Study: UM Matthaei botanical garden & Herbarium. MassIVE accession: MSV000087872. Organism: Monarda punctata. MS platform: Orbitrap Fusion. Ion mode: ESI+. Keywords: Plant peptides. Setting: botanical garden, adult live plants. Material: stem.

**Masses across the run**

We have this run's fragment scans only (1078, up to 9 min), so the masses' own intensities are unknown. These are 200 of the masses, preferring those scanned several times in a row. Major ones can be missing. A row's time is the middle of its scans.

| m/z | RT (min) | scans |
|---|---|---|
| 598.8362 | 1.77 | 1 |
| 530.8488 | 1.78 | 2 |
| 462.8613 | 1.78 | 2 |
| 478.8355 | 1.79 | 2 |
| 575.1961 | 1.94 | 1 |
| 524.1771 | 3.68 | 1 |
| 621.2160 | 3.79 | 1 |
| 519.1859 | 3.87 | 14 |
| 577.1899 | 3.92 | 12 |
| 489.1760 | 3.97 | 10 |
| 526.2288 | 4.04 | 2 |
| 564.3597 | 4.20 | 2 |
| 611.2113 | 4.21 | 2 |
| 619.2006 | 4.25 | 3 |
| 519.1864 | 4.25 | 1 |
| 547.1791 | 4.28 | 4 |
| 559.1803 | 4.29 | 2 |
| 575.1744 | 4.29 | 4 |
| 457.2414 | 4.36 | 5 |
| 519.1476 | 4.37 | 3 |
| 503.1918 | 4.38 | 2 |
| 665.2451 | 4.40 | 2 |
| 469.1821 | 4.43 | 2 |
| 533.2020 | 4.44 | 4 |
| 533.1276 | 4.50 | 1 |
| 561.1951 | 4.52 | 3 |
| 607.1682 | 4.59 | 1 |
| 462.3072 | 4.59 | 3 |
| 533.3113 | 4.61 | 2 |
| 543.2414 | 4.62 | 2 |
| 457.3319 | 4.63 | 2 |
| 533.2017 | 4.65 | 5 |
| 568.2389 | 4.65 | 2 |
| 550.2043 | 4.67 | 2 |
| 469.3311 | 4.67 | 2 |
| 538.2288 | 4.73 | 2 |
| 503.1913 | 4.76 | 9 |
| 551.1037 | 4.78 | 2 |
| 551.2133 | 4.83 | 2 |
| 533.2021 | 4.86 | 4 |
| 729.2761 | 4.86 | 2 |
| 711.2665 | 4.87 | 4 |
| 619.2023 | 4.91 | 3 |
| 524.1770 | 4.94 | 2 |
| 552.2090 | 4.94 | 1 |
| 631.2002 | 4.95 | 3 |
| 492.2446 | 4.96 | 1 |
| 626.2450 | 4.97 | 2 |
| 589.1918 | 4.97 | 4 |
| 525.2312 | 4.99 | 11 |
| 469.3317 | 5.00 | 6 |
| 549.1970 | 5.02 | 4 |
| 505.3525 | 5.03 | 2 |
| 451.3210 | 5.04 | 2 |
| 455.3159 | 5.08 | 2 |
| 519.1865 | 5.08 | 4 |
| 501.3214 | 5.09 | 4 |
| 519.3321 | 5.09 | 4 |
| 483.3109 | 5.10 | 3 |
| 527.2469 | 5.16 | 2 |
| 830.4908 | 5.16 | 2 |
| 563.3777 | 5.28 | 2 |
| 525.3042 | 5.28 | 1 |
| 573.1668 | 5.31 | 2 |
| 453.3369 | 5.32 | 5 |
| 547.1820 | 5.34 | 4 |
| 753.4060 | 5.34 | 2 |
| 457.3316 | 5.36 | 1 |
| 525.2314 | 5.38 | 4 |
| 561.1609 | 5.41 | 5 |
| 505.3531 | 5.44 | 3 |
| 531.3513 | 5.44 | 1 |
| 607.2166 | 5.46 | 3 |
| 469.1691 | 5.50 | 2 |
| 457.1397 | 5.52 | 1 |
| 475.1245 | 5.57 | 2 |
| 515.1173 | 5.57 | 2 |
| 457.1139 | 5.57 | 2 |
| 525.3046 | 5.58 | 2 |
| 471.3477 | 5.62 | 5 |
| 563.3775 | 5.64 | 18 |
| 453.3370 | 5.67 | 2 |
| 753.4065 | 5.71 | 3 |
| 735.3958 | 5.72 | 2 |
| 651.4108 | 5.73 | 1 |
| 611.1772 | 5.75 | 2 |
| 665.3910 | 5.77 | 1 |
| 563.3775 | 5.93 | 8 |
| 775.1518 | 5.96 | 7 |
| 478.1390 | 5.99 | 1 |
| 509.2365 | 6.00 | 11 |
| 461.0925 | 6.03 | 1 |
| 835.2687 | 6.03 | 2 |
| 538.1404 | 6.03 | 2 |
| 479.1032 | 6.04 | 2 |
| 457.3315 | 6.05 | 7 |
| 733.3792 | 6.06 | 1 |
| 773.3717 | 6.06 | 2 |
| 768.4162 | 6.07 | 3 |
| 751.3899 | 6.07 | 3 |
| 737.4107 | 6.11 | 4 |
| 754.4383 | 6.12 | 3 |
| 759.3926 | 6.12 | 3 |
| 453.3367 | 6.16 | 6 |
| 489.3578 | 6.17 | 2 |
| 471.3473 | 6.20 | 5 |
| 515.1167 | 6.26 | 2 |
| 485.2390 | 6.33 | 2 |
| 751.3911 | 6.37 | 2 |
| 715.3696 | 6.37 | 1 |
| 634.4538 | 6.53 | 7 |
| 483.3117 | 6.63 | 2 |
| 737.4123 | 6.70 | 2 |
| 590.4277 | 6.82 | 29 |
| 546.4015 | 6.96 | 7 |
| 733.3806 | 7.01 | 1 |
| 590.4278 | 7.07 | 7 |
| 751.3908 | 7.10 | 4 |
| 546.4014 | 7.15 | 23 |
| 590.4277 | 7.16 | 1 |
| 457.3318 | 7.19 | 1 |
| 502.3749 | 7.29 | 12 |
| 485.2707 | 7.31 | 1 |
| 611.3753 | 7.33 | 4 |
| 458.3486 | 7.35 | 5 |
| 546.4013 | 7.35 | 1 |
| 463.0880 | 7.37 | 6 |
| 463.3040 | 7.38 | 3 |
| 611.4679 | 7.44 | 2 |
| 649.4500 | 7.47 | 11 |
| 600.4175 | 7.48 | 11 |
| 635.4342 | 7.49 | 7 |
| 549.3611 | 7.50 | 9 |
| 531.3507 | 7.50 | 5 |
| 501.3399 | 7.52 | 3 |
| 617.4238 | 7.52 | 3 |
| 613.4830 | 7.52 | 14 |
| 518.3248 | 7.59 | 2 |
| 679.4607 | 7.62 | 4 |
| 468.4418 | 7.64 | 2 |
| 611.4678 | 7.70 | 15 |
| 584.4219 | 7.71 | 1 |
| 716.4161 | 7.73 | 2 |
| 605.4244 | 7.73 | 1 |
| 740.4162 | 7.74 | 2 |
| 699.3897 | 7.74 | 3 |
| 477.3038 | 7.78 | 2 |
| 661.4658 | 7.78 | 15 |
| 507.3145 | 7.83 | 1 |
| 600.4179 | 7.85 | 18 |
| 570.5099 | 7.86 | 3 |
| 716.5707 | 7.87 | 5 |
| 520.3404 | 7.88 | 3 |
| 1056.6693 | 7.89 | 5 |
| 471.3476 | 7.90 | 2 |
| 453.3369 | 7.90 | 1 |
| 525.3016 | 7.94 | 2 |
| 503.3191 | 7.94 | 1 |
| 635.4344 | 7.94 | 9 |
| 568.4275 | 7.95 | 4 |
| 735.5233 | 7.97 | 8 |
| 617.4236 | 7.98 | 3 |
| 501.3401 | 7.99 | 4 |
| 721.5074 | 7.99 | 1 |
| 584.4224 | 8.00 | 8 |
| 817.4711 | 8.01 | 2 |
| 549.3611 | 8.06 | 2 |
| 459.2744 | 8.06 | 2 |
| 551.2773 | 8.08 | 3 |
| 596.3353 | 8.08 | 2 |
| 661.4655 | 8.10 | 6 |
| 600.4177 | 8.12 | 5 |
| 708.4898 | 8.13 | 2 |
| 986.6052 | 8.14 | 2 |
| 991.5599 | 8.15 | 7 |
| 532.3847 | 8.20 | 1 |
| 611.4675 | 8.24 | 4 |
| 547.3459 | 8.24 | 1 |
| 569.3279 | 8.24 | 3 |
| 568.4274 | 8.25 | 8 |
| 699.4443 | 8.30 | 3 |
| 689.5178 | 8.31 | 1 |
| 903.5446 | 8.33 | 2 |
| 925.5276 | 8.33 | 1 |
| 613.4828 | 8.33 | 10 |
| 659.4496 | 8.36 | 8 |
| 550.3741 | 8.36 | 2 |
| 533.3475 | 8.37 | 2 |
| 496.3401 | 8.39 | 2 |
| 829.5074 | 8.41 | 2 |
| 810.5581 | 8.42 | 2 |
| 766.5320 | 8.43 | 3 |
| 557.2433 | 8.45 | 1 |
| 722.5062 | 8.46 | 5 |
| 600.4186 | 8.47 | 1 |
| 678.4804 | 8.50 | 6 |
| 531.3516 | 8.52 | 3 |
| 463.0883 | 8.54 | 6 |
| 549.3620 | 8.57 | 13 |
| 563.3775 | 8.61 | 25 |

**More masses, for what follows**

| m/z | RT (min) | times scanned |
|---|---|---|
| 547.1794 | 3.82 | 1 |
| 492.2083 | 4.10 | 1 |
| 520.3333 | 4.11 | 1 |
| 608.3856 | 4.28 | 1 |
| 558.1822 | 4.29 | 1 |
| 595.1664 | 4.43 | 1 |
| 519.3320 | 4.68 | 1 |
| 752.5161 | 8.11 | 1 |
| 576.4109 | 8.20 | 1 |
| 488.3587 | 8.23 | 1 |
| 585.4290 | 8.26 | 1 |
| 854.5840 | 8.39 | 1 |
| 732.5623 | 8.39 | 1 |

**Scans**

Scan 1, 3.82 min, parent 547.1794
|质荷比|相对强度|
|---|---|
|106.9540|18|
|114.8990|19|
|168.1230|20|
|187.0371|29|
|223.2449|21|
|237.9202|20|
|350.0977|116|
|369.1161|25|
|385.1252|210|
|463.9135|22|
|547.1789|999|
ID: Tentatively COc1cc(C(O)C(CO)Oc2ccc(C=CCO)cc2OC2OC(CO)C(O)C(O)C2O)ccc1O or a related isomer (C25H32O12, [M+Na]+). (p = 0.50).
Fragment ions:
m/z 547.1789 C25H32NaO12+ (precursor)
m/z 385.1252 C19H22NaO7+ (C6H10O5 lost)
m/z 369.1161 C15H22NaO9+ (C10H10O3 lost)
m/z 350.0977 C15H19NaO8+•
m/z 187.0371 C9H8NaO3+
Chance of each structure for C25H32O12 [M+Na]+:
0.15 COc1cc(C(O)C(CO)Oc2ccc(C=CCO)cc2OC2OC(CO)C(O)C(O)C2O)ccc1O
0.09 COc1cc(C(O)C(O)COc2ccc(C=COC3OC(CO)C(O)C(O)C3O)cc2OC)ccc1O
0.76 none of these

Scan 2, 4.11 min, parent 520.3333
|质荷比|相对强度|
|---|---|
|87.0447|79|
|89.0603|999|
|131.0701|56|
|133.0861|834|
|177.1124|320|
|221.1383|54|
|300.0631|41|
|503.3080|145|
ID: Putatively undecaethylene glycol (C22H46O12, [M+NH4]+): OCCOCCOCCOCCOCCOCCOCCOCCOCCOCCOCCO Isomers are not excluded. Belongs to Organic oxygen compounds > Organooxygen compounds.
Fragment ions:
m/z 503.3080 C22H47O12+ (NH3 lost)
m/z 221.1383 C10H21O5+ (*CCOCCOCCOCCOCCO)
m/z 177.1124 C8H17O4+ (*CCOCCOCCOCCO)
m/z 133.0861 C6H13O3+ (*CCOCCOCCO)
m/z 131.0701 C6H11O3+
m/z 89.0603 C4H9O2+ (*CCOCCO)
m/z 87.0447 C4H7O2+

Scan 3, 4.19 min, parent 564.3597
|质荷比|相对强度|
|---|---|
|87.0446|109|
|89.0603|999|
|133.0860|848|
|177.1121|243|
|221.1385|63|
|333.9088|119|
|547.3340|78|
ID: Formula C24H50O13, ion [M+NH4]+. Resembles dodecaethylene glycol (OCCOCCOCCOCCOCCOCCOCCOCCOCCOCCOCCOCCO) but not peak for peak; possibly an isomer. Compound class: Organooxygen compounds.
Fragment ions:
m/z 547.3340 C24H51O13+ (NH3 lost)
m/z 221.1385 C10H21O5+
m/z 177.1121 C8H17O4+
m/z 133.0860 C6H13O3+
m/z 89.0603 C4H9O2+
m/z 87.0446 C4H7O2+

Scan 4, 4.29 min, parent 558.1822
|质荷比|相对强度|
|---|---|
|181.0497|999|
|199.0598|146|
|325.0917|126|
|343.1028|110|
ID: Tentatively COc1cc(C(=O)OCC2OC(OC(=O)c3cc(OC)c(O)c(OC)c3)C(O)C(O)C2O)cc(OC)c1O or a related isomer (C24H28O14, [M+NH4]+). (p = 0.52). Likely class: Tannins.
Fragment ions:
m/z 343.1028 C15H19O9+
m/z 325.0917 C15H17O8+
m/z 199.0598 C9H11O5+
m/z 181.0497 C9H9O4+

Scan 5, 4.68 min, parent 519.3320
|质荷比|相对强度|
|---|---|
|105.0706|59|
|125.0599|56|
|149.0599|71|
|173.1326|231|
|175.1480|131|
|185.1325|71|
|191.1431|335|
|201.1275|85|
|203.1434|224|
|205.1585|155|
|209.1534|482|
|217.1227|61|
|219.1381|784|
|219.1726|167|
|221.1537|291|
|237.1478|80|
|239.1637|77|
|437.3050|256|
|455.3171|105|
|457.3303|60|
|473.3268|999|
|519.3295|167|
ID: Tentatively CC1(C)CCC2(C(=O)O)CCC3(C)C(=CCC4C5(C)CC(O)C(O)C(C)(C(=O)O)C5CCC43C)C2C1O or a related isomer (C30H46O7, [M+H]+). (p = 0.56).
Fragment ions:
m/z 519.3295 C30H47O7+ (precursor)
m/z 473.3268 C29H45O5+ (CH2O2 lost)
m/z 457.3303 C29H45O4+ (CH2O3 lost)
m/z 455.3171 C29H43O4+ (CH2O2 + H2O lost)
m/z 437.3050 C29H41O3+
m/z 239.1637 C14H23O3+
m/z 237.1478 C14H21O3+
m/z 221.1537 C14H21O2+
m/z 219.1381 C14H19O2+
m/z 217.1227 C14H17O2+
m/z 209.1534 C13H21O2+
m/z 205.1585 C14H21O+
m/z 203.1434 C14H19O+
m/z 201.1275 C14H17O+
m/z 191.1431 C13H19O+
m/z 185.1325 C14H17+
m/z 175.1480 C13H19+
m/z 173.1326 C13H17+
m/z 149.0599 C9H9O2+
m/z 125.0599 C7H9O2+
m/z 105.0706 C8H9+

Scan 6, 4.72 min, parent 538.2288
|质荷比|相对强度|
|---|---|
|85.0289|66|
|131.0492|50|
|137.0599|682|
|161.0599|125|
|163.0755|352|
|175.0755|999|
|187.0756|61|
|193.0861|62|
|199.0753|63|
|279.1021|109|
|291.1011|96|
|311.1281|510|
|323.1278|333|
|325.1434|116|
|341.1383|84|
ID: Tentatively COc1cc(C2Oc3c(OC)cc(C=CCO)cc3C2COC2OC(CO)C(O)C(O)C2O)ccc1O or a related isomer (C26H32O11, [M+NH4]+). (p = 0.52). Likely class: 2-arylbenzofuran flavonoids.
Fragment ions:
m/z 341.1383 C20H21O5+ (C6H15NO6 lost)
m/z 325.1434 C20H21O4+
m/z 311.1281 C19H19O4+
m/z 291.1011 C19H15O3+
m/z 279.1021 C18H15O3+
m/z 199.0753 C13H11O2+
m/z 193.0861 C11H13O3+
m/z 187.0756 C12H11O2+
m/z 175.0755 C11H11O2+
m/z 163.0755 C10H11O2+
m/z 161.0599 C10H9O2+
m/z 137.0599 C8H9O2+
m/z 131.0492 C9H7O+
m/z 85.0289 C4H5O2+

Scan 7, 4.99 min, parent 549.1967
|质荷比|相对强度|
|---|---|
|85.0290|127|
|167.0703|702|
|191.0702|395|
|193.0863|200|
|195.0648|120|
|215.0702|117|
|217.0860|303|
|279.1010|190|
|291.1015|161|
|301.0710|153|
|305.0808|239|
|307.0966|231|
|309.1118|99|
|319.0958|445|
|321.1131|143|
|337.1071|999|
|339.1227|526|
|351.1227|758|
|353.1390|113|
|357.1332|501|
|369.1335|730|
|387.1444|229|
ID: Tentatively COc1cc(C2Oc3c(OC)cc(C=CC=O)cc3C2COC2OC(CO)C(O)C(O)C2O)cc(OC)c1O or a related isomer (C27H32O12, [M+H]+). (p = 0.51). Likely class: 2-arylbenzofuran flavonoids.
Fragment ions:
m/z 387.1444 C21H23O7+ (C6H10O5 lost)
m/z 369.1335 C21H21O6+ (C6H12O6 lost)
m/z 357.1332 C20H21O6+ (C7H12O6 lost)
m/z 353.1390 C21H21O5+ (C6H12O7 lost)
m/z 351.1227 C21H19O5+ (C6H14O7 lost)
m/z 339.1227 C20H19O5+
m/z 337.1071 C20H17O5+
m/z 321.1131 C20H17O4+
m/z 309.1118 C19H17O4+
m/z 307.0966 C19H15O4+
m/z 301.0710 C16H13O6+
m/z 291.1015 C19H15O3+
m/z 279.1010 C18H15O3+
m/z 217.0860 C13H13O3+
m/z 215.0702 C13H11O3+
m/z 195.0648 C10H11O4+
m/z 193.0863 C11H13O3+
m/z 191.0702 C11H11O3+
m/z 167.0703 C9H11O3+
m/z 85.0290 C4H5O2+
Chance of each structure for C27H32O12 [M+H]+:
0.27 COc1cc(C2Oc3c(OC)cc(C=CC=O)cc3C2COC2OC(CO)C(O)C(O)C2O)cc(OC)c1O
0.73 none of these

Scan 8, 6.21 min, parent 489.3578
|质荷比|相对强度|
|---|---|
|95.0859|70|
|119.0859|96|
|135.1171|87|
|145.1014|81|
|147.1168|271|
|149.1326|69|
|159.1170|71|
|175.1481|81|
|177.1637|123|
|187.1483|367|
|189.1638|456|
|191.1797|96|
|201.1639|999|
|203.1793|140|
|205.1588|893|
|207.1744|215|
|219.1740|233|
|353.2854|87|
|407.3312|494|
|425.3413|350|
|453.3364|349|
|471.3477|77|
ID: Formula C30H48O5, ion [M+H]+. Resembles euscaphic acid (CC1CCC2(C(=O)O)CCC3(C)C(=CCC4C5(C)CC(O)C(O)C(C)(C)C5CCC43C)C2C1(C)O) but not peak for peak; possibly an isomer. The isomer uncaric acid (CC1CCC2(C(=O)O)CCC3(C)C(=CCC4C5(C)CCC(O)C(C)(C)C5C(O)CC43C)C2C1(C)O) fits about as well. Class: Lipids and lipid-like molecules / Prenol lipids.
Fragment ions:
m/z 453.3364 C30H45O3+ (2 H2O lost)
m/z 425.3413 C29H45O2+ (CH2O2 + H2O lost)
m/z 407.3312 C29H43O+
m/z 219.1740 C15H23O+
m/z 207.1744 C14H23O+
m/z 205.1588 C14H21O+
m/z 201.1639 C15H21+
m/z 191.1797 C14H23+
m/z 189.1638 C14H21+
m/z 187.1483 C14H19+
m/z 177.1637 C13H21+
m/z 175.1481 C13H19+
m/z 159.1170 C12H15+
m/z 149.1326 C11H17+
m/z 147.1168 C11H15+
m/z 145.1014 C11H13+
m/z 135.1171 C10H15+
m/z 119.0859 C9H11+

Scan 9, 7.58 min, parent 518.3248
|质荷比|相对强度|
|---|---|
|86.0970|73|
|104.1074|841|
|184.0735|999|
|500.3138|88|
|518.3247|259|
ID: [M+H]+ of LPC 18:3, C26H48NO7P (rule-based lipid annotation). The chain is known only by its carbons and double bonds.
Fragment ions:
m/z 518.3247 C26H49NO7P+ (precursor)
m/z 500.3138 C26H47NO6P+ (H2O lost)
m/z 184.0735 C5H15NO4P+
m/z 104.1074 C5H14NO+
m/z 86.0970 C5H12N+

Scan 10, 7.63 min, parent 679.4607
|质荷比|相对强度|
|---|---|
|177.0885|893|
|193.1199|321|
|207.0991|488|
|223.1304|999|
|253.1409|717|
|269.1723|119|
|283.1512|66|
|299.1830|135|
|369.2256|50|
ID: Likely PPG (11), CC(O)COC(C)COC(C)COC(C)COC(C)COC(C)COC(C)COC(C)COC(C)COC(C)COC(C)CO (C33H68O12, [M+Na]+). Another ion of the same compound would help confirm this. (p = 0.76).
Fragment ions:
m/z 299.1830 C14H28NaO5+
m/z 269.1723 C13H26NaO4+

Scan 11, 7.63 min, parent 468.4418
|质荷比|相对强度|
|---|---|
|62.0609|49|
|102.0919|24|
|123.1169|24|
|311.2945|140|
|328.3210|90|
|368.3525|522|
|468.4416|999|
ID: Likely CCCCCCCCCCCCCCCCCC(=O)OCCN1C(C)(C)CC(O)CC1(C)C or a close isomer (C29H57NO3, [M+H]+). (p = 0.71). Likely class: Fatty Acyls.
Fragment ions:
m/z 468.4416 C29H58NO3+ (precursor)
m/z 368.3525 C23H46NO2+ (C6H12O lost)
m/z 328.3210 C20H42NO2+ (C9H16O lost)
m/z 311.2945 C20H39O2+ (C9H19NO lost)
m/z 123.1169 C9H15+
m/z 102.0919 C5H12NO+
m/z 62.0609 C2H8NO+

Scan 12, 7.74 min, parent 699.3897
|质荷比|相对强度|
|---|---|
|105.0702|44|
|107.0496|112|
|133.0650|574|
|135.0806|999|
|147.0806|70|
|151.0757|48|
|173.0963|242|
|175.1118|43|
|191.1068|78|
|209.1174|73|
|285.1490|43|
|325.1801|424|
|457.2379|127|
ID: Tentatively CCCCOCC(O)COc1ccc(C(C)(C)c2ccc(OCC(O)COc3ccc(C(C)(C)c4ccc(OCC5CO5)cc4)cc3)cc2)cc1 or a related isomer (C43H54O8, [M+H]+). (p = 0.52). Likely class: Benzene and substituted derivatives.
Fragment ions:
m/z 457.2379 C30H33O4+
m/z 325.1801 C21H25O3+
m/z 285.1490 C18H21O3+
m/z 209.1174 C12H17O3+
m/z 191.1068 C12H15O2+
m/z 175.1118 C12H15O+
m/z 173.0963 C12H13O+
m/z 151.0757 C9H11O2+
m/z 147.0806 C10H11O+
m/z 135.0806 C9H11O+
m/z 133.0650 C9H9O+
m/z 107.0496 C7H7O+
m/z 105.0702 C8H9+
Chance of each structure for C43H54O8 [M+H]+:
0.40 CCCCOCC(O)COc1ccc(C(C)(C)c2ccc(OCC(O)COc3ccc(C(C)(C)c4ccc(OCC5CO5)cc4)cc3)cc2)cc1
0.12 CC(C)COCC(O)COc1ccc(C(C)(C)c2ccc(OCC(O)COc3ccc(C(C)(C)c4ccc(OCC5CO5)cc4)cc3)cc2)cc1
0.48 none of these

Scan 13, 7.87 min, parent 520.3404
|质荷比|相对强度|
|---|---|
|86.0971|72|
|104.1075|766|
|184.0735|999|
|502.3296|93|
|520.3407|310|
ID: Level 3: LPC 18:2 | C26H50NO7P | [M+H]+. The chain is known only by its carbons and double bonds.
Fragment ions:
m/z 520.3407 C26H51NO7P+ (precursor)
m/z 502.3296 C26H49NO6P+ (H2O lost)
m/z 184.0735 C5H15NO4P+
m/z 104.1075 C5H14NO+
m/z 86.0971 C5H12N+

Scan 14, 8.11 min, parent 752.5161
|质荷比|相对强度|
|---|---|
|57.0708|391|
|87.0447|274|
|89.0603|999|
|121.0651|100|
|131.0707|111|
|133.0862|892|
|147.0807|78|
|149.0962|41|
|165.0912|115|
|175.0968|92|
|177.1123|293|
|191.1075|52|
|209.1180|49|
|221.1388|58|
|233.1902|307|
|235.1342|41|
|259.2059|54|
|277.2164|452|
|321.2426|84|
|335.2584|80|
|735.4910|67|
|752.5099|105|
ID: Likely CC(C)(C)CC(C)(C)c1ccc(OCCOCCOCCOCCOCCOCCOCCOCCOCCOCCOCCOCCO)cc1 (C38H70O13, [M+NH4]+). (p = 0.73). Likely class: Benzene and substituted derivatives.
Fragment ions:
m/z 752.5099 C38H74NO13+ (precursor)
m/z 735.4910 C38H71O13+ (NH3 lost)
m/z 335.2584 C21H35O3+
m/z 321.2426 C20H33O3+ (*CCOCCOCCOc1ccc(C(C)(C)CC(C)(C)C)cc1)
m/z 277.2164 C18H29O2+ (*CCOCCOc1ccc(C(C)(C)CC(C)(C)C)cc1)
m/z 259.2059 C18H27O+
m/z 233.1902 C16H25O+ (*CCOc1ccc(C(C)(C)CC(C)(C)C)cc1)
m/z 221.1388 C10H21O5+ (*CCOCCOCCOCCOCCO)
m/z 209.1180 C12H17O3+
m/z 191.1075 C12H15O2+
m/z 177.1123 C8H17O4+ (*CCOCCOCCOCCO)
m/z 175.0968 C8H15O4+
m/z 165.0912 C10H13O2+
m/z 149.0962 C10H13O+
m/z 147.0807 C10H11O+
m/z 133.0862 C6H13O3+ (*CCOCCOCCO)
m/z 131.0707 C6H11O3+
m/z 121.0651 C8H9O+
m/z 89.0603 C4H9O2+ (*CCOCCO)
m/z 87.0447 C4H7O2+
m/z 57.0708 C4H9+ (*C(C)(C)C)
Chance of each structure for C38H70O13 [M+NH4]+:
0.73 CC(C)(C)CC(C)(C)c1ccc(OCCOCCOCCOCCOCCOCCOCCOCCOCCOCCOCCOCCO)cc1
0.04 CCCCCCCCc1ccc(OCCOCCOCCOCCOCCOCCOCCOCCOCCOCCOCCOCCO)cc1
0.23 none of these

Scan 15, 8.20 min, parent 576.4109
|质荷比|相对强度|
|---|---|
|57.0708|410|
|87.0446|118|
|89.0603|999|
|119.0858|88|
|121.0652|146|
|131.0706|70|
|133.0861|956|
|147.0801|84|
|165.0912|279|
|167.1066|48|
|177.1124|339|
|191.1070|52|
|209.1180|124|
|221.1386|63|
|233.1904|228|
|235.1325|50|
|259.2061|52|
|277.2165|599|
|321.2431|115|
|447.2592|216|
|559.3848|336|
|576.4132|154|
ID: Tentatively Anapoe-X-114, CC(C)(C)CC(C)(C)c1ccc(OCCOCCOCCOCCOCCOCCOCCOCCO)cc1 (C30H54O9, [M+NH4]+). (p = 0.54).
Fragment ions:
m/z 576.4132 C30H58NO9+ (precursor)
m/z 559.3848 C30H55O9+ (NH3 lost)
m/z 447.2592 C22H39O9+ (C8H19N lost)
m/z 277.2165 C18H29O2+
m/z 259.2061 C18H27O+
m/z 235.1325 C14H19O3+
m/z 233.1904 C16H25O+
m/z 221.1386 C10H21O5+
m/z 209.1180 C12H17O3+
m/z 191.1070 C12H15O2+
m/z 177.1124 C8H17O4+
m/z 167.1066 C10H15O2+
m/z 165.0912 C10H13O2+
m/z 147.0801 C10H11O+
m/z 133.0861 C6H13O3+
m/z 131.0706 C6H11O3+
m/z 121.0652 C8H9O+
m/z 119.0858 C9H11+
m/z 89.0603 C4H9O2+
m/z 87.0446 C4H7O2+
m/z 57.0708 C4H9+
Chance of each structure for C30H54O9 [M+NH4]+:
0.54 Anapoe-X-114, CC(C)(C)CC(C)(C)c1ccc(OCCOCCOCCOCCOCCOCCOCCOCCO)cc1
0.11 CCCCCCCCc1ccc(OCCOCCOCCOCCOCCOCCOCCOCCO)cc1
0.35 none of these

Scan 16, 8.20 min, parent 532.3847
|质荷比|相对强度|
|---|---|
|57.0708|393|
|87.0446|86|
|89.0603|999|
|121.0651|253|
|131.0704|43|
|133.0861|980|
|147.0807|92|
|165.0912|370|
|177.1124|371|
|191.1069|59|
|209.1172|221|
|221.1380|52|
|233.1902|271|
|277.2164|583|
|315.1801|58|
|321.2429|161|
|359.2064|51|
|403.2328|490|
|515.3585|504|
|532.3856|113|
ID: Likely CC(C)(C)CC(C)(C)c1ccc(OCCOCCOCCOCCOCCOCCOCCO)cc1 (C28H50O8, [M+NH4]+). (p = 0.79). Likely class: Benzene and substituted derivatives.
Fragment ions:
m/z 532.3856 C28H54NO8+ (precursor)
m/z 515.3585 C28H51O8+ (NH3 lost)
m/z 403.2328 C20H35O8+ (*c1ccc(OCCOCCOCCOCCOCCOCCOCCO)cc1)
m/z 359.2064 C18H31O7+ (C10H23NO lost)
m/z 315.1801 C16H27O6+
m/z 277.2164 C18H29O2+ (*CCOCCOc1ccc(C(C)(C)CC(C)(C)C)cc1)
m/z 233.1902 C16H25O+ (*CCOc1ccc(C(C)(C)CC(C)(C)C)cc1)
m/z 209.1172 C12H17O3+
m/z 191.1069 C12H15O2+
m/z 165.0912 C10H13O2+
m/z 147.0807 C10H11O+
m/z 131.0704 C6H11O3+
m/z 121.0651 C8H9O+
m/z 87.0446 C4H7O2+
m/z 57.0708 C4H9+ (*C(C)(C)C)
Chance of each structure for C28H50O8 [M+NH4]+:
0.79 CC(C)(C)CC(C)(C)c1ccc(OCCOCCOCCOCCOCCOCCOCCO)cc1
0.21 none of these

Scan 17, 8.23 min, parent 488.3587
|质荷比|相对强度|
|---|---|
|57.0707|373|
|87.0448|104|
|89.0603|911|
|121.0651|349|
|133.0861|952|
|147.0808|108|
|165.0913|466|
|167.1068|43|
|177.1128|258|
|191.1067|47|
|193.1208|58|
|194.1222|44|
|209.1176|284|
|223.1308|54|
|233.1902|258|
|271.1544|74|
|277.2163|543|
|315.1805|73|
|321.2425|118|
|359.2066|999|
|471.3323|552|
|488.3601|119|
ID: Likely CC(C)(C)CC(C)(C)c1ccc(OCCOCCOCCOCCOCCOCCO)cc1 (C26H46O7, [M+NH4]+). (p = 0.78). Likely class: Benzene and substituted derivatives.
Fragment ions:
m/z 488.3601 C26H50NO7+ (precursor)
m/z 471.3323 C26H47O7+ (NH3 lost)
m/z 359.2066 C18H31O7+ (*c1ccc(OCCOCCOCCOCCOCCOCCO)cc1)
m/z 315.1805 C16H27O6+ (C10H23NO lost)
m/z 271.1544 C14H23O5+
m/z 233.1902 C16H25O+ (*CCOc1ccc(C(C)(C)CC(C)(C)C)cc1)
m/z 209.1176 C12H17O3+
m/z 191.1067 C12H15O2+
m/z 167.1068 C10H15O2+
m/z 165.0913 C10H13O2+
m/z 147.0808 C10H11O+
m/z 121.0651 C8H9O+
m/z 87.0448 C4H7O2+
m/z 57.0707 C4H9+ (*C(C)(C)C)
Chance of each structure for C26H46O7 [M+NH4]+:
0.78 CC(C)(C)CC(C)(C)c1ccc(OCCOCCOCCOCCOCCOCCO)cc1
0.22 none of these

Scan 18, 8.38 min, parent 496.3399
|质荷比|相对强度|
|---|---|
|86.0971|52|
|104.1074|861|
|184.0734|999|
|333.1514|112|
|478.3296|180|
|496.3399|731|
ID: Level 3: LPC 16:0 | C24H50NO7P | [M+H]+. Branching and the place of the chain on the backbone are not determined.
Fragment ions:
m/z 496.3399 C24H51NO7P+ (precursor)
m/z 478.3296 C24H49NO6P+ (H2O lost)
m/z 184.0734 C5H15NO4P+
m/z 104.1074 C5H14NO+
m/z 86.0971 C5H12N+

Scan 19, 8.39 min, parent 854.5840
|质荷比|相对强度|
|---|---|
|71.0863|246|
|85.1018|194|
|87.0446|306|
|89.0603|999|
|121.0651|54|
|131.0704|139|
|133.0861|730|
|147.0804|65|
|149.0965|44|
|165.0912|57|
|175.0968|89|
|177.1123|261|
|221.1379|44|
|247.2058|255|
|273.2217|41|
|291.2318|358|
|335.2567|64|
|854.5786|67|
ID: Tentatively CCCCCCCCCc1ccc(OCCOCCOCCOCCOCCOCCOCCOCCOCCOCCOCCOCCOCCOCCO)cc1 or a related isomer (C43H80O15, [M+NH4]+). (p = 0.52). Likely class: Phenol ethers.
Fragment ions:
m/z 854.5786 C43H84NO15+ (precursor)
m/z 291.2318 C19H31O2+
m/z 273.2217 C19H29O+
m/z 247.2058 C17H27O+
m/z 221.1379 C10H21O5+
m/z 177.1123 C8H17O4+
m/z 175.0968 C8H15O4+
m/z 165.0912 C10H13O2+
m/z 149.0965 C10H13O+
m/z 147.0804 C10H11O+
m/z 133.0861 C6H13O3+
m/z 131.0704 C6H11O3+
m/z 121.0651 C8H9O+
m/z 89.0603 C4H9O2+
m/z 87.0446 C4H7O2+
m/z 85.1018 C6H13+
m/z 71.0863 C5H11+
Chance of each structure for C43H80O15 [M+NH4]+:
0.33 CCCCCCCCCc1ccc(OCCOCCOCCOCCOCCOCCOCCOCCOCCOCCOCCOCCOCCOCCO)cc1
0.06 CCC(C)CCC(CC)c1ccc(OCCOCCOCCOCCOCCOCCOCCOCCOCCOCCOCCOCCOCCOCCO)cc1
0.04 CCCCCCC(C)(C)c1ccc(OCCOCCOCCOCCOCCOCCOCCOCCOCCOCCOCCOCCOCCOCCO)cc1
0.57 none of these

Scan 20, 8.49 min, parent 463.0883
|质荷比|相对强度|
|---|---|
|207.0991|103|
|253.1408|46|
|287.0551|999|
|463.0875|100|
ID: Tentatively Luteolin 7-glucuronide, O=C(O)C1OC(Oc2cc(O)c3c(=O)cc(-c4ccc(O)c(O)c4)oc3c2)C(O)C(O)C1O or a related isomer (C21H18O12, [M+H]+). (p = 0.66). Likely class: Flavonoids.
Fragment ions:
m/z 463.0875 C21H19O12+ (precursor)
m/z 287.0551 C15H11O6+ (C6H8O6 lost)
Chance of each structure:
0.19 Luteolin 7-glucuronide, O=C(O)C1OC(Oc2cc(O)c3c(=O)cc(-c4ccc(O)c(O)c4)oc3c2)C(O)C(O)C1O as [M+H]+
0.15 Scutellarein-7-glucuronide, O=C(O)C1OC(Oc2cc3oc(-c4ccc(O)cc4)cc(=O)c3c(O)c2O)C(O)C(O)C1O as [M+H]+
0.08 O=C(O)C1OC(Oc2cc(O)c3cc(O)c(-c4ccc(O)c(O)c4)[o+]c3c2)C(O)C(O)C1O as [M]+
0.05 O=C(O)C1OC(Oc2cc3c(O)cc(O)cc3[o+]c2-c2ccc(O)c(O)c2)C(O)C(O)C1O as [M]+
0.53 none of these

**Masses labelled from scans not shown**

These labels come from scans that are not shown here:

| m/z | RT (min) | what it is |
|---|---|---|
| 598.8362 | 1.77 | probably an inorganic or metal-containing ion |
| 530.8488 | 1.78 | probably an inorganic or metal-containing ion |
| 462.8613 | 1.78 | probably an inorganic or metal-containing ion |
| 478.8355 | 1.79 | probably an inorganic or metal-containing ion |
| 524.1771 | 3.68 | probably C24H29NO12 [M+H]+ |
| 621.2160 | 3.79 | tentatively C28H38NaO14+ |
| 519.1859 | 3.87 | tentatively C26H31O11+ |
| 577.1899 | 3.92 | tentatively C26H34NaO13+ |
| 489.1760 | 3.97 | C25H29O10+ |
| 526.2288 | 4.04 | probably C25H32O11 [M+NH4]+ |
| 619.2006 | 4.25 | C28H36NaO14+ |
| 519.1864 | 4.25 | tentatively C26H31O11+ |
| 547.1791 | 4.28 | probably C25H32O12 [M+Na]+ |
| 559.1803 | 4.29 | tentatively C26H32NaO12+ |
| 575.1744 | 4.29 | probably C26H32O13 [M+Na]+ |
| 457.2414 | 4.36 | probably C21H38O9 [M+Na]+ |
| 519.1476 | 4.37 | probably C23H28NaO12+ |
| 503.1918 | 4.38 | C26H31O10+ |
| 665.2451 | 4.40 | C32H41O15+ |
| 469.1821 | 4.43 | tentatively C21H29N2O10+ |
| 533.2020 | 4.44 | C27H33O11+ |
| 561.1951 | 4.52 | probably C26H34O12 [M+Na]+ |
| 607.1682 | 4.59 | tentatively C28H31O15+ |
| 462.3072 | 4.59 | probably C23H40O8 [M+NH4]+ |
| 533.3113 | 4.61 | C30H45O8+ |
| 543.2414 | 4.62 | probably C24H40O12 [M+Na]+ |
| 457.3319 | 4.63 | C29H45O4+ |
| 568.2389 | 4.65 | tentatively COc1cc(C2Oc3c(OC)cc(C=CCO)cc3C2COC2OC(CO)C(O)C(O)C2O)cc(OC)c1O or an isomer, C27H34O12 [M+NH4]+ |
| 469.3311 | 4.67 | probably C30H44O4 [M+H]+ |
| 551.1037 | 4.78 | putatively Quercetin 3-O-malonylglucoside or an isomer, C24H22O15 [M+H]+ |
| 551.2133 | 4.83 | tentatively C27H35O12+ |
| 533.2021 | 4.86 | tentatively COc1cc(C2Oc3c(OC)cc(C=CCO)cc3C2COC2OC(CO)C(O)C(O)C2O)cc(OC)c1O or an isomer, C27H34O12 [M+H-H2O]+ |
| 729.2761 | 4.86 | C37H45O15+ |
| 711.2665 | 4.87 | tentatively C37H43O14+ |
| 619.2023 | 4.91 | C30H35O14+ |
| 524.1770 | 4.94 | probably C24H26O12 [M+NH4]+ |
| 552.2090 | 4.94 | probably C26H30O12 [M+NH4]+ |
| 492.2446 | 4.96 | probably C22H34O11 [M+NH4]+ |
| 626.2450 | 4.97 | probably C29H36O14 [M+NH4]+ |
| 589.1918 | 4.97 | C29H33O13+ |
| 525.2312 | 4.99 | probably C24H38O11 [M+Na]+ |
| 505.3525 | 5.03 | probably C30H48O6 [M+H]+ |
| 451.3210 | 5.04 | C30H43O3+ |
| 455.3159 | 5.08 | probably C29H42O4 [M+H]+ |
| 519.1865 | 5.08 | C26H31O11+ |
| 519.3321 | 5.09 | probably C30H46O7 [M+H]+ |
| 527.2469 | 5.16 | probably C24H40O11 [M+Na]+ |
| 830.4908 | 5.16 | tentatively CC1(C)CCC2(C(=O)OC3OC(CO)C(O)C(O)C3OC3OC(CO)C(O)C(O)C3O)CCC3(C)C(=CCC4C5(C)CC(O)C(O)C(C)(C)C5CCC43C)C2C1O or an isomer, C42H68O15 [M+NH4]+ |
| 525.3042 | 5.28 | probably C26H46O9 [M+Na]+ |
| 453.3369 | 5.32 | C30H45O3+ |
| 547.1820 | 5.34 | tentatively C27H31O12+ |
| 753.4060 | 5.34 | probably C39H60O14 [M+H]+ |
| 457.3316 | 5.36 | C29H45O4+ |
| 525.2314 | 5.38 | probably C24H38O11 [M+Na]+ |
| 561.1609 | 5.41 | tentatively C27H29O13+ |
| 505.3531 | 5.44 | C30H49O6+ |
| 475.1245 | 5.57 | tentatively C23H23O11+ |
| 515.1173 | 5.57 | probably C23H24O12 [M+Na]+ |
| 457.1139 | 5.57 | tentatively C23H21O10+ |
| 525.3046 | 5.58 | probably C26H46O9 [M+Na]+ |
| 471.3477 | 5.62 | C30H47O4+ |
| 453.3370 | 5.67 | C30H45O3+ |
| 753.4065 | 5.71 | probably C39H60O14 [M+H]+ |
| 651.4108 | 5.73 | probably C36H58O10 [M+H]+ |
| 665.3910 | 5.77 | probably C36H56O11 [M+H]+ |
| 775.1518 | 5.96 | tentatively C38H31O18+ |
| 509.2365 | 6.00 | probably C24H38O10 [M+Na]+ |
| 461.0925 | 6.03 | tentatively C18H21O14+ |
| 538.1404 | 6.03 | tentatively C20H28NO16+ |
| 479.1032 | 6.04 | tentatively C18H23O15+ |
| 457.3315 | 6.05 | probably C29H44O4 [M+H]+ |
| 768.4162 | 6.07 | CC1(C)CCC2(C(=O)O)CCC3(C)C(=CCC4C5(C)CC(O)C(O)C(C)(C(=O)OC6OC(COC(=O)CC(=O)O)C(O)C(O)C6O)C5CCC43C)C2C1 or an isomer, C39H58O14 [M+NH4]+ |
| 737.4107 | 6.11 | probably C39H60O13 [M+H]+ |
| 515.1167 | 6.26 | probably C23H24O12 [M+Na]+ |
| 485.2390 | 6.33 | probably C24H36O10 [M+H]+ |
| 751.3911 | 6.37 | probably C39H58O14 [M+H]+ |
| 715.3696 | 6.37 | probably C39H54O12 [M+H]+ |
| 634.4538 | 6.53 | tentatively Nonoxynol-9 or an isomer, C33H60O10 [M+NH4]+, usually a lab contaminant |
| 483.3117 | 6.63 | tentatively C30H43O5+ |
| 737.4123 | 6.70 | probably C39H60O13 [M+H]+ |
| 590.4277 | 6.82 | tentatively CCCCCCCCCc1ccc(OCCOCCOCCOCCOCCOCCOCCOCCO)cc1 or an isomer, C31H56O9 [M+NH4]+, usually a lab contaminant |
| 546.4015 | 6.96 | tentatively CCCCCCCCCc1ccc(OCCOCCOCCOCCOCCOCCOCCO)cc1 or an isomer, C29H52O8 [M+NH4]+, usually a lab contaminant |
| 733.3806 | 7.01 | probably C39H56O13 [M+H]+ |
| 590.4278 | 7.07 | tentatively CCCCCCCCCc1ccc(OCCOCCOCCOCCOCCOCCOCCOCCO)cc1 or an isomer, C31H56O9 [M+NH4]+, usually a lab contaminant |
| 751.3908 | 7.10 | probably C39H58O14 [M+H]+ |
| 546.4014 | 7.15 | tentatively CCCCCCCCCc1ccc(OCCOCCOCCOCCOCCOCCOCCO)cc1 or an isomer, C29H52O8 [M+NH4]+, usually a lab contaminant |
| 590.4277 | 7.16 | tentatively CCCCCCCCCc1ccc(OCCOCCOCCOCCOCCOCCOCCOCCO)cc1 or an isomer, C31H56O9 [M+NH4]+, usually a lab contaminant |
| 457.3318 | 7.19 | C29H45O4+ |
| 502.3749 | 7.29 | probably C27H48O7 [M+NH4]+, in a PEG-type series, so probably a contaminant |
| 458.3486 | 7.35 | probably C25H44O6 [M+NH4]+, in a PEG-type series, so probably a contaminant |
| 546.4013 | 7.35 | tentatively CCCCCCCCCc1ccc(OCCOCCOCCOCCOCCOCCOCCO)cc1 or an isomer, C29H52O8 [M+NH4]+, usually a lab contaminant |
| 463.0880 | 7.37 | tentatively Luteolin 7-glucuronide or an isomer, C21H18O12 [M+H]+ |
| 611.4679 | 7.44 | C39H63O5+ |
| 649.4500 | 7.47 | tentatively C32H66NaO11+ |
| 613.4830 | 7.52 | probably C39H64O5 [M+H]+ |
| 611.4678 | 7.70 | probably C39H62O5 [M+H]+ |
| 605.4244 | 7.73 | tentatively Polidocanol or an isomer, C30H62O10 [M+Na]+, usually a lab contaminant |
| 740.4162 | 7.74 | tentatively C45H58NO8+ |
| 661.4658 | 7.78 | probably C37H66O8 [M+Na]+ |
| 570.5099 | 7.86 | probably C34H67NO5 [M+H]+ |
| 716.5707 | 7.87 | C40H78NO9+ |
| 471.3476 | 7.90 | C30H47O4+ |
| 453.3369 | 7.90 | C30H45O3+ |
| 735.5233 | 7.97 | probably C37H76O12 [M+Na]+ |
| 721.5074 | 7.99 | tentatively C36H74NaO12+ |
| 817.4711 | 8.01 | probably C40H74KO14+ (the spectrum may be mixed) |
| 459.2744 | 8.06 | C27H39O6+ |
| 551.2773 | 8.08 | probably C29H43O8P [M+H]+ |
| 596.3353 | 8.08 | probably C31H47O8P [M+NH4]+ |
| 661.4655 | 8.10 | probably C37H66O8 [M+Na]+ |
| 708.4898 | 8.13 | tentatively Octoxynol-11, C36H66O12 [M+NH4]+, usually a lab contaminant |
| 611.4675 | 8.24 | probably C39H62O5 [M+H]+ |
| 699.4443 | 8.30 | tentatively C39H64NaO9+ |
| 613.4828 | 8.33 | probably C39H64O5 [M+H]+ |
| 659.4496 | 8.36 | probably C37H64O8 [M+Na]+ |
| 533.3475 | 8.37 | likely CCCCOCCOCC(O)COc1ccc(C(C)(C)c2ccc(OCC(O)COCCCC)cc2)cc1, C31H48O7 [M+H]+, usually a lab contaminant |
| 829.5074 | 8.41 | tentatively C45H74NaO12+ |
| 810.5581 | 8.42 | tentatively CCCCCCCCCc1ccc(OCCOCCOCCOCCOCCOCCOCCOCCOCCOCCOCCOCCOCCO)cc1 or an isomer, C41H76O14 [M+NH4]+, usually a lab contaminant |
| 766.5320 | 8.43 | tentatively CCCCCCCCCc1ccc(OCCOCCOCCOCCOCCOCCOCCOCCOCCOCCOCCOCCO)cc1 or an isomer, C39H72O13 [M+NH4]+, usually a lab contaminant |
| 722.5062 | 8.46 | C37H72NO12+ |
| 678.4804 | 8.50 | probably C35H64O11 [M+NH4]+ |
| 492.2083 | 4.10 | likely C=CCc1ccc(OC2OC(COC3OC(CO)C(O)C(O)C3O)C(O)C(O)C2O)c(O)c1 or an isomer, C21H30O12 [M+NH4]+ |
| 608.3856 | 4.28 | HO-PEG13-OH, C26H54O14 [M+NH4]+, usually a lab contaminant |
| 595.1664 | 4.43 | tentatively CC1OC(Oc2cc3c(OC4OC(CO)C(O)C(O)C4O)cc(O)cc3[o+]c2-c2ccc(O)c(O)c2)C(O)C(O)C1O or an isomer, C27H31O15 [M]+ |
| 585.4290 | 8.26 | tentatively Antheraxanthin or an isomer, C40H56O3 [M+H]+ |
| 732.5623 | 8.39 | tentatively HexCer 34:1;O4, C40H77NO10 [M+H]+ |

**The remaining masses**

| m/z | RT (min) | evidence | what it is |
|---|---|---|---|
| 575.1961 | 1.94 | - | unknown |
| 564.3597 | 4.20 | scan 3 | tentatively dodecaethylene glycol or an isomer, C24H50O13 [M+NH4]+, usually a lab contaminant |
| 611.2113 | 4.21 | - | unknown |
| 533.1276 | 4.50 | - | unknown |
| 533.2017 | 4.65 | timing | probably [M+H-H2O]+ of the molecule that gives 568.2389 (C27H34O12) |
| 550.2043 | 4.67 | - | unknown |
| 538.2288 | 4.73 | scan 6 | tentatively COc1cc(C2Oc3c(OC)cc(C=CCO)cc3C2COC2OC(CO)C(O)C(O)C2O)ccc1O or an isomer, C26H32O11 [M+NH4]+ |
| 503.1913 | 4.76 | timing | probably [M+H-H2O]+ of the molecule that gives 538.2288 (C26H32O11) |
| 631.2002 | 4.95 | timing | probably [M+Na]+ of the molecule that gives 626.2450 (C29H36O14) |
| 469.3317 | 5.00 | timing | probably [M+H-2H2O]+ of the molecule that gives 505.3525 (C30H48O6) |
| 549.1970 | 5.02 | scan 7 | tentatively COc1cc(C2Oc3c(OC)cc(C=CC=O)cc3C2COC2OC(CO)C(O)C(O)C2O)cc(OC)c1O or an isomer, C27H32O12 [M+H]+ |
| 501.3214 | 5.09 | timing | probably [M+H-H2O]+ of the molecule that gives 519.3321 (C30H46O7) |
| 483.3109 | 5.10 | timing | probably [M+H-2H2O]+ of the molecule that gives 519.3321 (C30H46O7) |
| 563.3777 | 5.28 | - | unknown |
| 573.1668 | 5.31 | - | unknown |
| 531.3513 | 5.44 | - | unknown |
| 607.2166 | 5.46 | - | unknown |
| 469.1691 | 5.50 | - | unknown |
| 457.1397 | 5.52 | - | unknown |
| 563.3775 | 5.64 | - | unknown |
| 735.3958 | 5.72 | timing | probably [M+H-H2O]+ of the molecule that gives 753.4065 (C39H60O14) |
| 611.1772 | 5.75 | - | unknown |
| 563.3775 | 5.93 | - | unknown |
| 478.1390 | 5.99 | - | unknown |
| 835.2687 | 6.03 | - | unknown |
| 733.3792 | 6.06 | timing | probably [M+H-H2O]+ of the molecule that gives 768.4162 (C39H58O14) |
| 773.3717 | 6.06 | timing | probably [M+Na]+ of the molecule that gives 768.4162 (C39H58O14) |
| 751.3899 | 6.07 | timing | probably [M+H]+ of the molecule that gives 768.4162 (C39H58O14) |
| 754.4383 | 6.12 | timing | probably [M+NH4]+ of the molecule that gives 737.4107 (C39H60O13) |
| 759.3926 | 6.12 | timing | probably [M+Na]+ of the molecule that gives 737.4107 (C39H60O13) |
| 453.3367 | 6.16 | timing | probably [M+H-2H2O]+ of the molecule that gives 489.3578 (tentatively euscaphic acid or an isomer) |
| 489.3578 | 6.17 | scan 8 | tentatively euscaphic acid or an isomer, C30H48O5 [M+H]+ |
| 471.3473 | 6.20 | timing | probably [M+H-H2O]+ of the molecule that gives 489.3578 (tentatively euscaphic acid or an isomer) |
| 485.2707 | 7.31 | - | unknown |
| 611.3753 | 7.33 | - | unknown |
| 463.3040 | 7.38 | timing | probably [M+Na]+ of the molecule that gives 458.3486 (C25H44O6), in a PEG-type series, so probably a contaminant |
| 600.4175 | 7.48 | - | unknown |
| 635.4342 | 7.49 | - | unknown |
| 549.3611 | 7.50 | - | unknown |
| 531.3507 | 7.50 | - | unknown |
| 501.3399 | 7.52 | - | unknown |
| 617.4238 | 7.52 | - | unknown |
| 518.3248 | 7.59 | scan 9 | LPC 18:3, C26H48NO7P [M+H]+ |
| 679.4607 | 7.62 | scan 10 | likely PPG (11), C33H68O12 [M+Na]+, usually a lab contaminant |
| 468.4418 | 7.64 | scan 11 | likely CCCCCCCCCCCCCCCCCC(=O)OCCN1C(C)(C)CC(O)CC1(C)C or an isomer, C29H57NO3 [M+H]+, usually a lab contaminant |
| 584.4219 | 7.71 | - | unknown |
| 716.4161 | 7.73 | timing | probably [M+NH4]+ of the molecule that gives 699.3897 (C43H54O8) |
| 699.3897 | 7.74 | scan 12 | tentatively CCCCOCC(O)COc1ccc(C(C)(C)c2ccc(OCC(O)COc3ccc(C(C)(C)c4ccc(OCC5CO5)cc4)cc3)cc2)cc1 or an isomer, C43H54O8 [M+H]+ |
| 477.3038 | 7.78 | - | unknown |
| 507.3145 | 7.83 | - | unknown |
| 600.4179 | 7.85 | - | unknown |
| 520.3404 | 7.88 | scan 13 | LPC 18:2, C26H50NO7P [M+H]+ |
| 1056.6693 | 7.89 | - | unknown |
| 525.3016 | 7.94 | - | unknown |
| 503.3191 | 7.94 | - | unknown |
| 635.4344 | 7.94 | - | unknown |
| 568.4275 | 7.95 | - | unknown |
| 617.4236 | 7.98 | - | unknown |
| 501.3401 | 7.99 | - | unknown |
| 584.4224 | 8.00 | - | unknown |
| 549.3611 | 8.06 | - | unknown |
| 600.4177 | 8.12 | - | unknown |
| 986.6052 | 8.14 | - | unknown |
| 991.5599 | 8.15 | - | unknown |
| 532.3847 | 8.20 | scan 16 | likely CC(C)(C)CC(C)(C)c1ccc(OCCOCCOCCOCCOCCOCCOCCO)cc1, C28H50O8 [M+NH4]+, usually a lab contaminant |
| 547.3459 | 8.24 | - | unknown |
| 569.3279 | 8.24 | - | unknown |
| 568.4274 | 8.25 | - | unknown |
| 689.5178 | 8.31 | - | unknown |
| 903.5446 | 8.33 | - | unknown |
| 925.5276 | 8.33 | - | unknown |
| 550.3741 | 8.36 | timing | probably [M+NH4]+ of the molecule that gives 533.3475 (C31H48O7), usually a lab contaminant |
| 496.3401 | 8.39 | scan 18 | LPC 16:0, C24H50NO7P [M+H]+ |
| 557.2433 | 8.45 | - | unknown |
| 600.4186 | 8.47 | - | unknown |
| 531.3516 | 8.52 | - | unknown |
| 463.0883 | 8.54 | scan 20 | tentatively Luteolin 7-glucuronide or an isomer, C21H18O12 [M+H]+ |
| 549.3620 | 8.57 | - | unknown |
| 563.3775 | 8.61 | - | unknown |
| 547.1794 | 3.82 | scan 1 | tentatively COc1cc(C(O)C(CO)Oc2ccc(C=CCO)cc2OC2OC(CO)C(O)C(O)C2O)ccc1O or an isomer, C25H32O12 [M+Na]+ |
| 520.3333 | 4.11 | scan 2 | putatively undecaethylene glycol, C22H46O12 [M+NH4]+, usually a lab contaminant |
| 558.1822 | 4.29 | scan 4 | tentatively COc1cc(C(=O)OCC2OC(OC(=O)c3cc(OC)c(O)c(OC)c3)C(O)C(O)C2O)cc(OC)c1O or an isomer, C24H28O14 [M+NH4]+ |
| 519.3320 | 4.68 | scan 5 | tentatively CC1(C)CCC2(C(=O)O)CCC3(C)C(=CCC4C5(C)CC(O)C(O)C(C)(C(=O)O)C5CCC43C)C2C1O or an isomer, C30H46O7 [M+H]+ |
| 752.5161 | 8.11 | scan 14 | likely CC(C)(C)CC(C)(C)c1ccc(OCCOCCOCCOCCOCCOCCOCCOCCOCCOCCOCCOCCO)cc1, C38H70O13 [M+NH4]+, usually a lab contaminant |
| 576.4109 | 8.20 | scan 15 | tentatively Anapoe-X-114, C30H54O9 [M+NH4]+, usually a lab contaminant |
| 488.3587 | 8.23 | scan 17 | likely CC(C)(C)CC(C)(C)c1ccc(OCCOCCOCCOCCOCCOCCO)cc1, C26H46O7 [M+NH4]+, usually a lab contaminant |
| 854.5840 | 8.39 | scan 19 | tentatively CCCCCCCCCc1ccc(OCCOCCOCCOCCOCCOCCOCCOCCOCCOCCOCCOCCOCCOCCO)cc1 or an isomer, C43H80O15 [M+NH4]+, usually a lab contaminant |

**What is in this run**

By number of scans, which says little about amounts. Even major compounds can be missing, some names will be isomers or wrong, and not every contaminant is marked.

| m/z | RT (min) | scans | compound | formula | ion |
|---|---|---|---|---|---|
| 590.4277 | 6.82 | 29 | tentatively CCCCCCCCCc1ccc(OCCOCCOCCOCCOCCOCCOCCOCCO)cc1 or an isomer, usually a lab contaminant | C31H56O9 | [M+NH4]+ |
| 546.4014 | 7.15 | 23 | tentatively CCCCCCCCCc1ccc(OCCOCCOCCOCCOCCOCCOCCO)cc1 or an isomer, usually a lab contaminant | C29H52O8 | [M+NH4]+ |
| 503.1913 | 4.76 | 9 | tentatively COc1cc(C2Oc3c(OC)cc(C=CCO)cc3C2COC2OC(CO)C(O)C(O)C2O)ccc1O or an isomer | C26H32O11 | probably [M+H-H2O]+ |
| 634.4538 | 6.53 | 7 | tentatively Nonoxynol-9 or an isomer, usually a lab contaminant | C33H60O10 | [M+NH4]+ |
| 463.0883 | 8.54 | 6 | tentatively Luteolin 7-glucuronide or an isomer | C21H18O12 | [M+H]+ |
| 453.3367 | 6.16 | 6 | tentatively euscaphic acid or an isomer | C30H48O5 | probably [M+H-2H2O]+ |
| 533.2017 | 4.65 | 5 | tentatively COc1cc(C2Oc3c(OC)cc(C=CCO)cc3C2COC2OC(CO)C(O)C(O)C2O)cc(OC)c1O or an isomer | C27H34O12 | probably [M+H-H2O]+ |
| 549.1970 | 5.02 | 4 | tentatively COc1cc(C2Oc3c(OC)cc(C=CC=O)cc3C2COC2OC(CO)C(O)C(O)C2O)cc(OC)c1O or an isomer | C27H32O12 | [M+H]+ |
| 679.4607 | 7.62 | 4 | likely PPG (11), usually a lab contaminant | C33H68O12 | [M+Na]+ |
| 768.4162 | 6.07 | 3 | CC1(C)CCC2(C(=O)O)CCC3(C)C(=CCC4C5(C)CC(O)C(O)C(C)(C(=O)OC6OC(COC(=O)CC(=O)O)C(O)C(O)C6O)C5CCC43C)C2C1 or an isomer | C39H58O14 | [M+NH4]+ |
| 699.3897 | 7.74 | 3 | tentatively CCCCOCC(O)COc1ccc(C(C)(C)c2ccc(OCC(O)COc3ccc(C(C)(C)c4ccc(OCC5CO5)cc4)cc3)cc2)cc1 or an isomer | C43H54O8 | [M+H]+ |
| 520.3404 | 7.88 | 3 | LPC 18:2 | C26H50NO7P | [M+H]+ |
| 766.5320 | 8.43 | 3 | tentatively CCCCCCCCCc1ccc(OCCOCCOCCOCCOCCOCCOCCOCCOCCOCCOCCOCCO)cc1 or an isomer, usually a lab contaminant | C39H72O13 | [M+NH4]+ |
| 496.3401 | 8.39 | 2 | LPC 16:0 | C24H50NO7P | [M+H]+ |
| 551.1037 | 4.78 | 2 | putatively Quercetin 3-O-malonylglucoside or an isomer | C24H22O15 | [M+H]+ |
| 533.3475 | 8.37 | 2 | likely CCCCOCCOCC(O)COc1ccc(C(C)(C)c2ccc(OCC(O)COCCCC)cc2)cc1, usually a lab contaminant | C31H48O7 | [M+H]+ |
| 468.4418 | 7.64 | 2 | likely CCCCCCCCCCCCCCCCCC(=O)OCCN1C(C)(C)CC(O)CC1(C)C or an isomer, usually a lab contaminant | C29H57NO3 | [M+H]+ |
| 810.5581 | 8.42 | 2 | tentatively CCCCCCCCCc1ccc(OCCOCCOCCOCCOCCOCCOCCOCCOCCOCCOCCOCCOCCO)cc1 or an isomer, usually a lab contaminant | C41H76O14 | [M+NH4]+ |
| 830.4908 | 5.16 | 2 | tentatively CC1(C)CCC2(C(=O)OC3OC(CO)C(O)C(O)C3OC3OC(CO)C(O)C(O)C3O)CCC3(C)C(=CCC4C5(C)CC(O)C(O)C(C)(C)C5CCC43C)C2C1O or an isomer | C42H68O15 | [M+NH4]+ |
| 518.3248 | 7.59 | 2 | LPC 18:3 | C26H48NO7P | [M+H]+ |
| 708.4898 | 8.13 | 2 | tentatively Octoxynol-11, usually a lab contaminant | C36H66O12 | [M+NH4]+ |
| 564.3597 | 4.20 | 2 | tentatively dodecaethylene glycol or an isomer, usually a lab contaminant | C24H50O13 | [M+NH4]+ |
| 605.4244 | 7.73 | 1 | tentatively Polidocanol or an isomer, usually a lab contaminant | C30H62O10 | [M+Na]+ |
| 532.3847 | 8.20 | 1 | likely CC(C)(C)CC(C)(C)c1ccc(OCCOCCOCCOCCOCCOCCOCCO)cc1, usually a lab contaminant | C28H50O8 | [M+NH4]+ |
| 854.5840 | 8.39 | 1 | tentatively CCCCCCCCCc1ccc(OCCOCCOCCOCCOCCOCCOCCOCCOCCOCCOCCOCCOCCOCCO)cc1 or an isomer, usually a lab contaminant | C43H80O15 | [M+NH4]+ |
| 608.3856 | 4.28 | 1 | HO-PEG13-OH, usually a lab contaminant | C26H54O14 | [M+NH4]+ |
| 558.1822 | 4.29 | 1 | tentatively COc1cc(C(=O)OCC2OC(OC(=O)c3cc(OC)c(O)c(OC)c3)C(O)C(O)C2O)cc(OC)c1O or an isomer | C24H28O14 | [M+NH4]+ |
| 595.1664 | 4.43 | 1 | tentatively CC1OC(Oc2cc3c(OC4OC(CO)C(O)C(O)C4O)cc(O)cc3[o+]c2-c2ccc(O)c(O)c2)C(O)C(O)C1O or an isomer | C27H31O15 | [M]+ |
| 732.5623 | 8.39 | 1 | tentatively HexCer 34:1;O4 | C40H77NO10 | [M+H]+ |
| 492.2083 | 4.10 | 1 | likely C=CCc1ccc(OC2OC(COC3OC(CO)C(O)C(O)C3O)C(O)C(O)C2O)c(O)c1 or an isomer | C21H30O12 | [M+NH4]+ |
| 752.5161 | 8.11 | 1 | likely CC(C)(C)CC(C)(C)c1ccc(OCCOCCOCCOCCOCCOCCOCCOCCOCCOCCOCCOCCO)cc1, usually a lab contaminant | C38H70O13 | [M+NH4]+ |
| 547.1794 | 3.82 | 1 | tentatively COc1cc(C(O)C(CO)Oc2ccc(C=CCO)cc2OC2OC(CO)C(O)C(O)C2O)ccc1O or an isomer | C25H32O12 | [M+Na]+ |
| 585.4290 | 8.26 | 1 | tentatively Antheraxanthin or an isomer | C40H56O3 | [M+H]+ |
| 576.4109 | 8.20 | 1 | tentatively Anapoe-X-114, usually a lab contaminant | C30H54O9 | [M+NH4]+ |
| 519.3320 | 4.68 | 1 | tentatively CC1(C)CCC2(C(=O)O)CCC3(C)C(=CCC4C5(C)CC(O)C(O)C(C)(C(=O)O)C5CCC43C)C2C1O or an isomer | C30H46O7 | [M+H]+ |
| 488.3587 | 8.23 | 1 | likely CC(C)(C)CC(C)(C)c1ccc(OCCOCCOCCOCCOCCOCCO)cc1, usually a lab contaminant | C26H46O7 | [M+NH4]+ |
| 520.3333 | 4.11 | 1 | putatively undecaethylene glycol, usually a lab contaminant | C22H46O12 | [M+NH4]+ |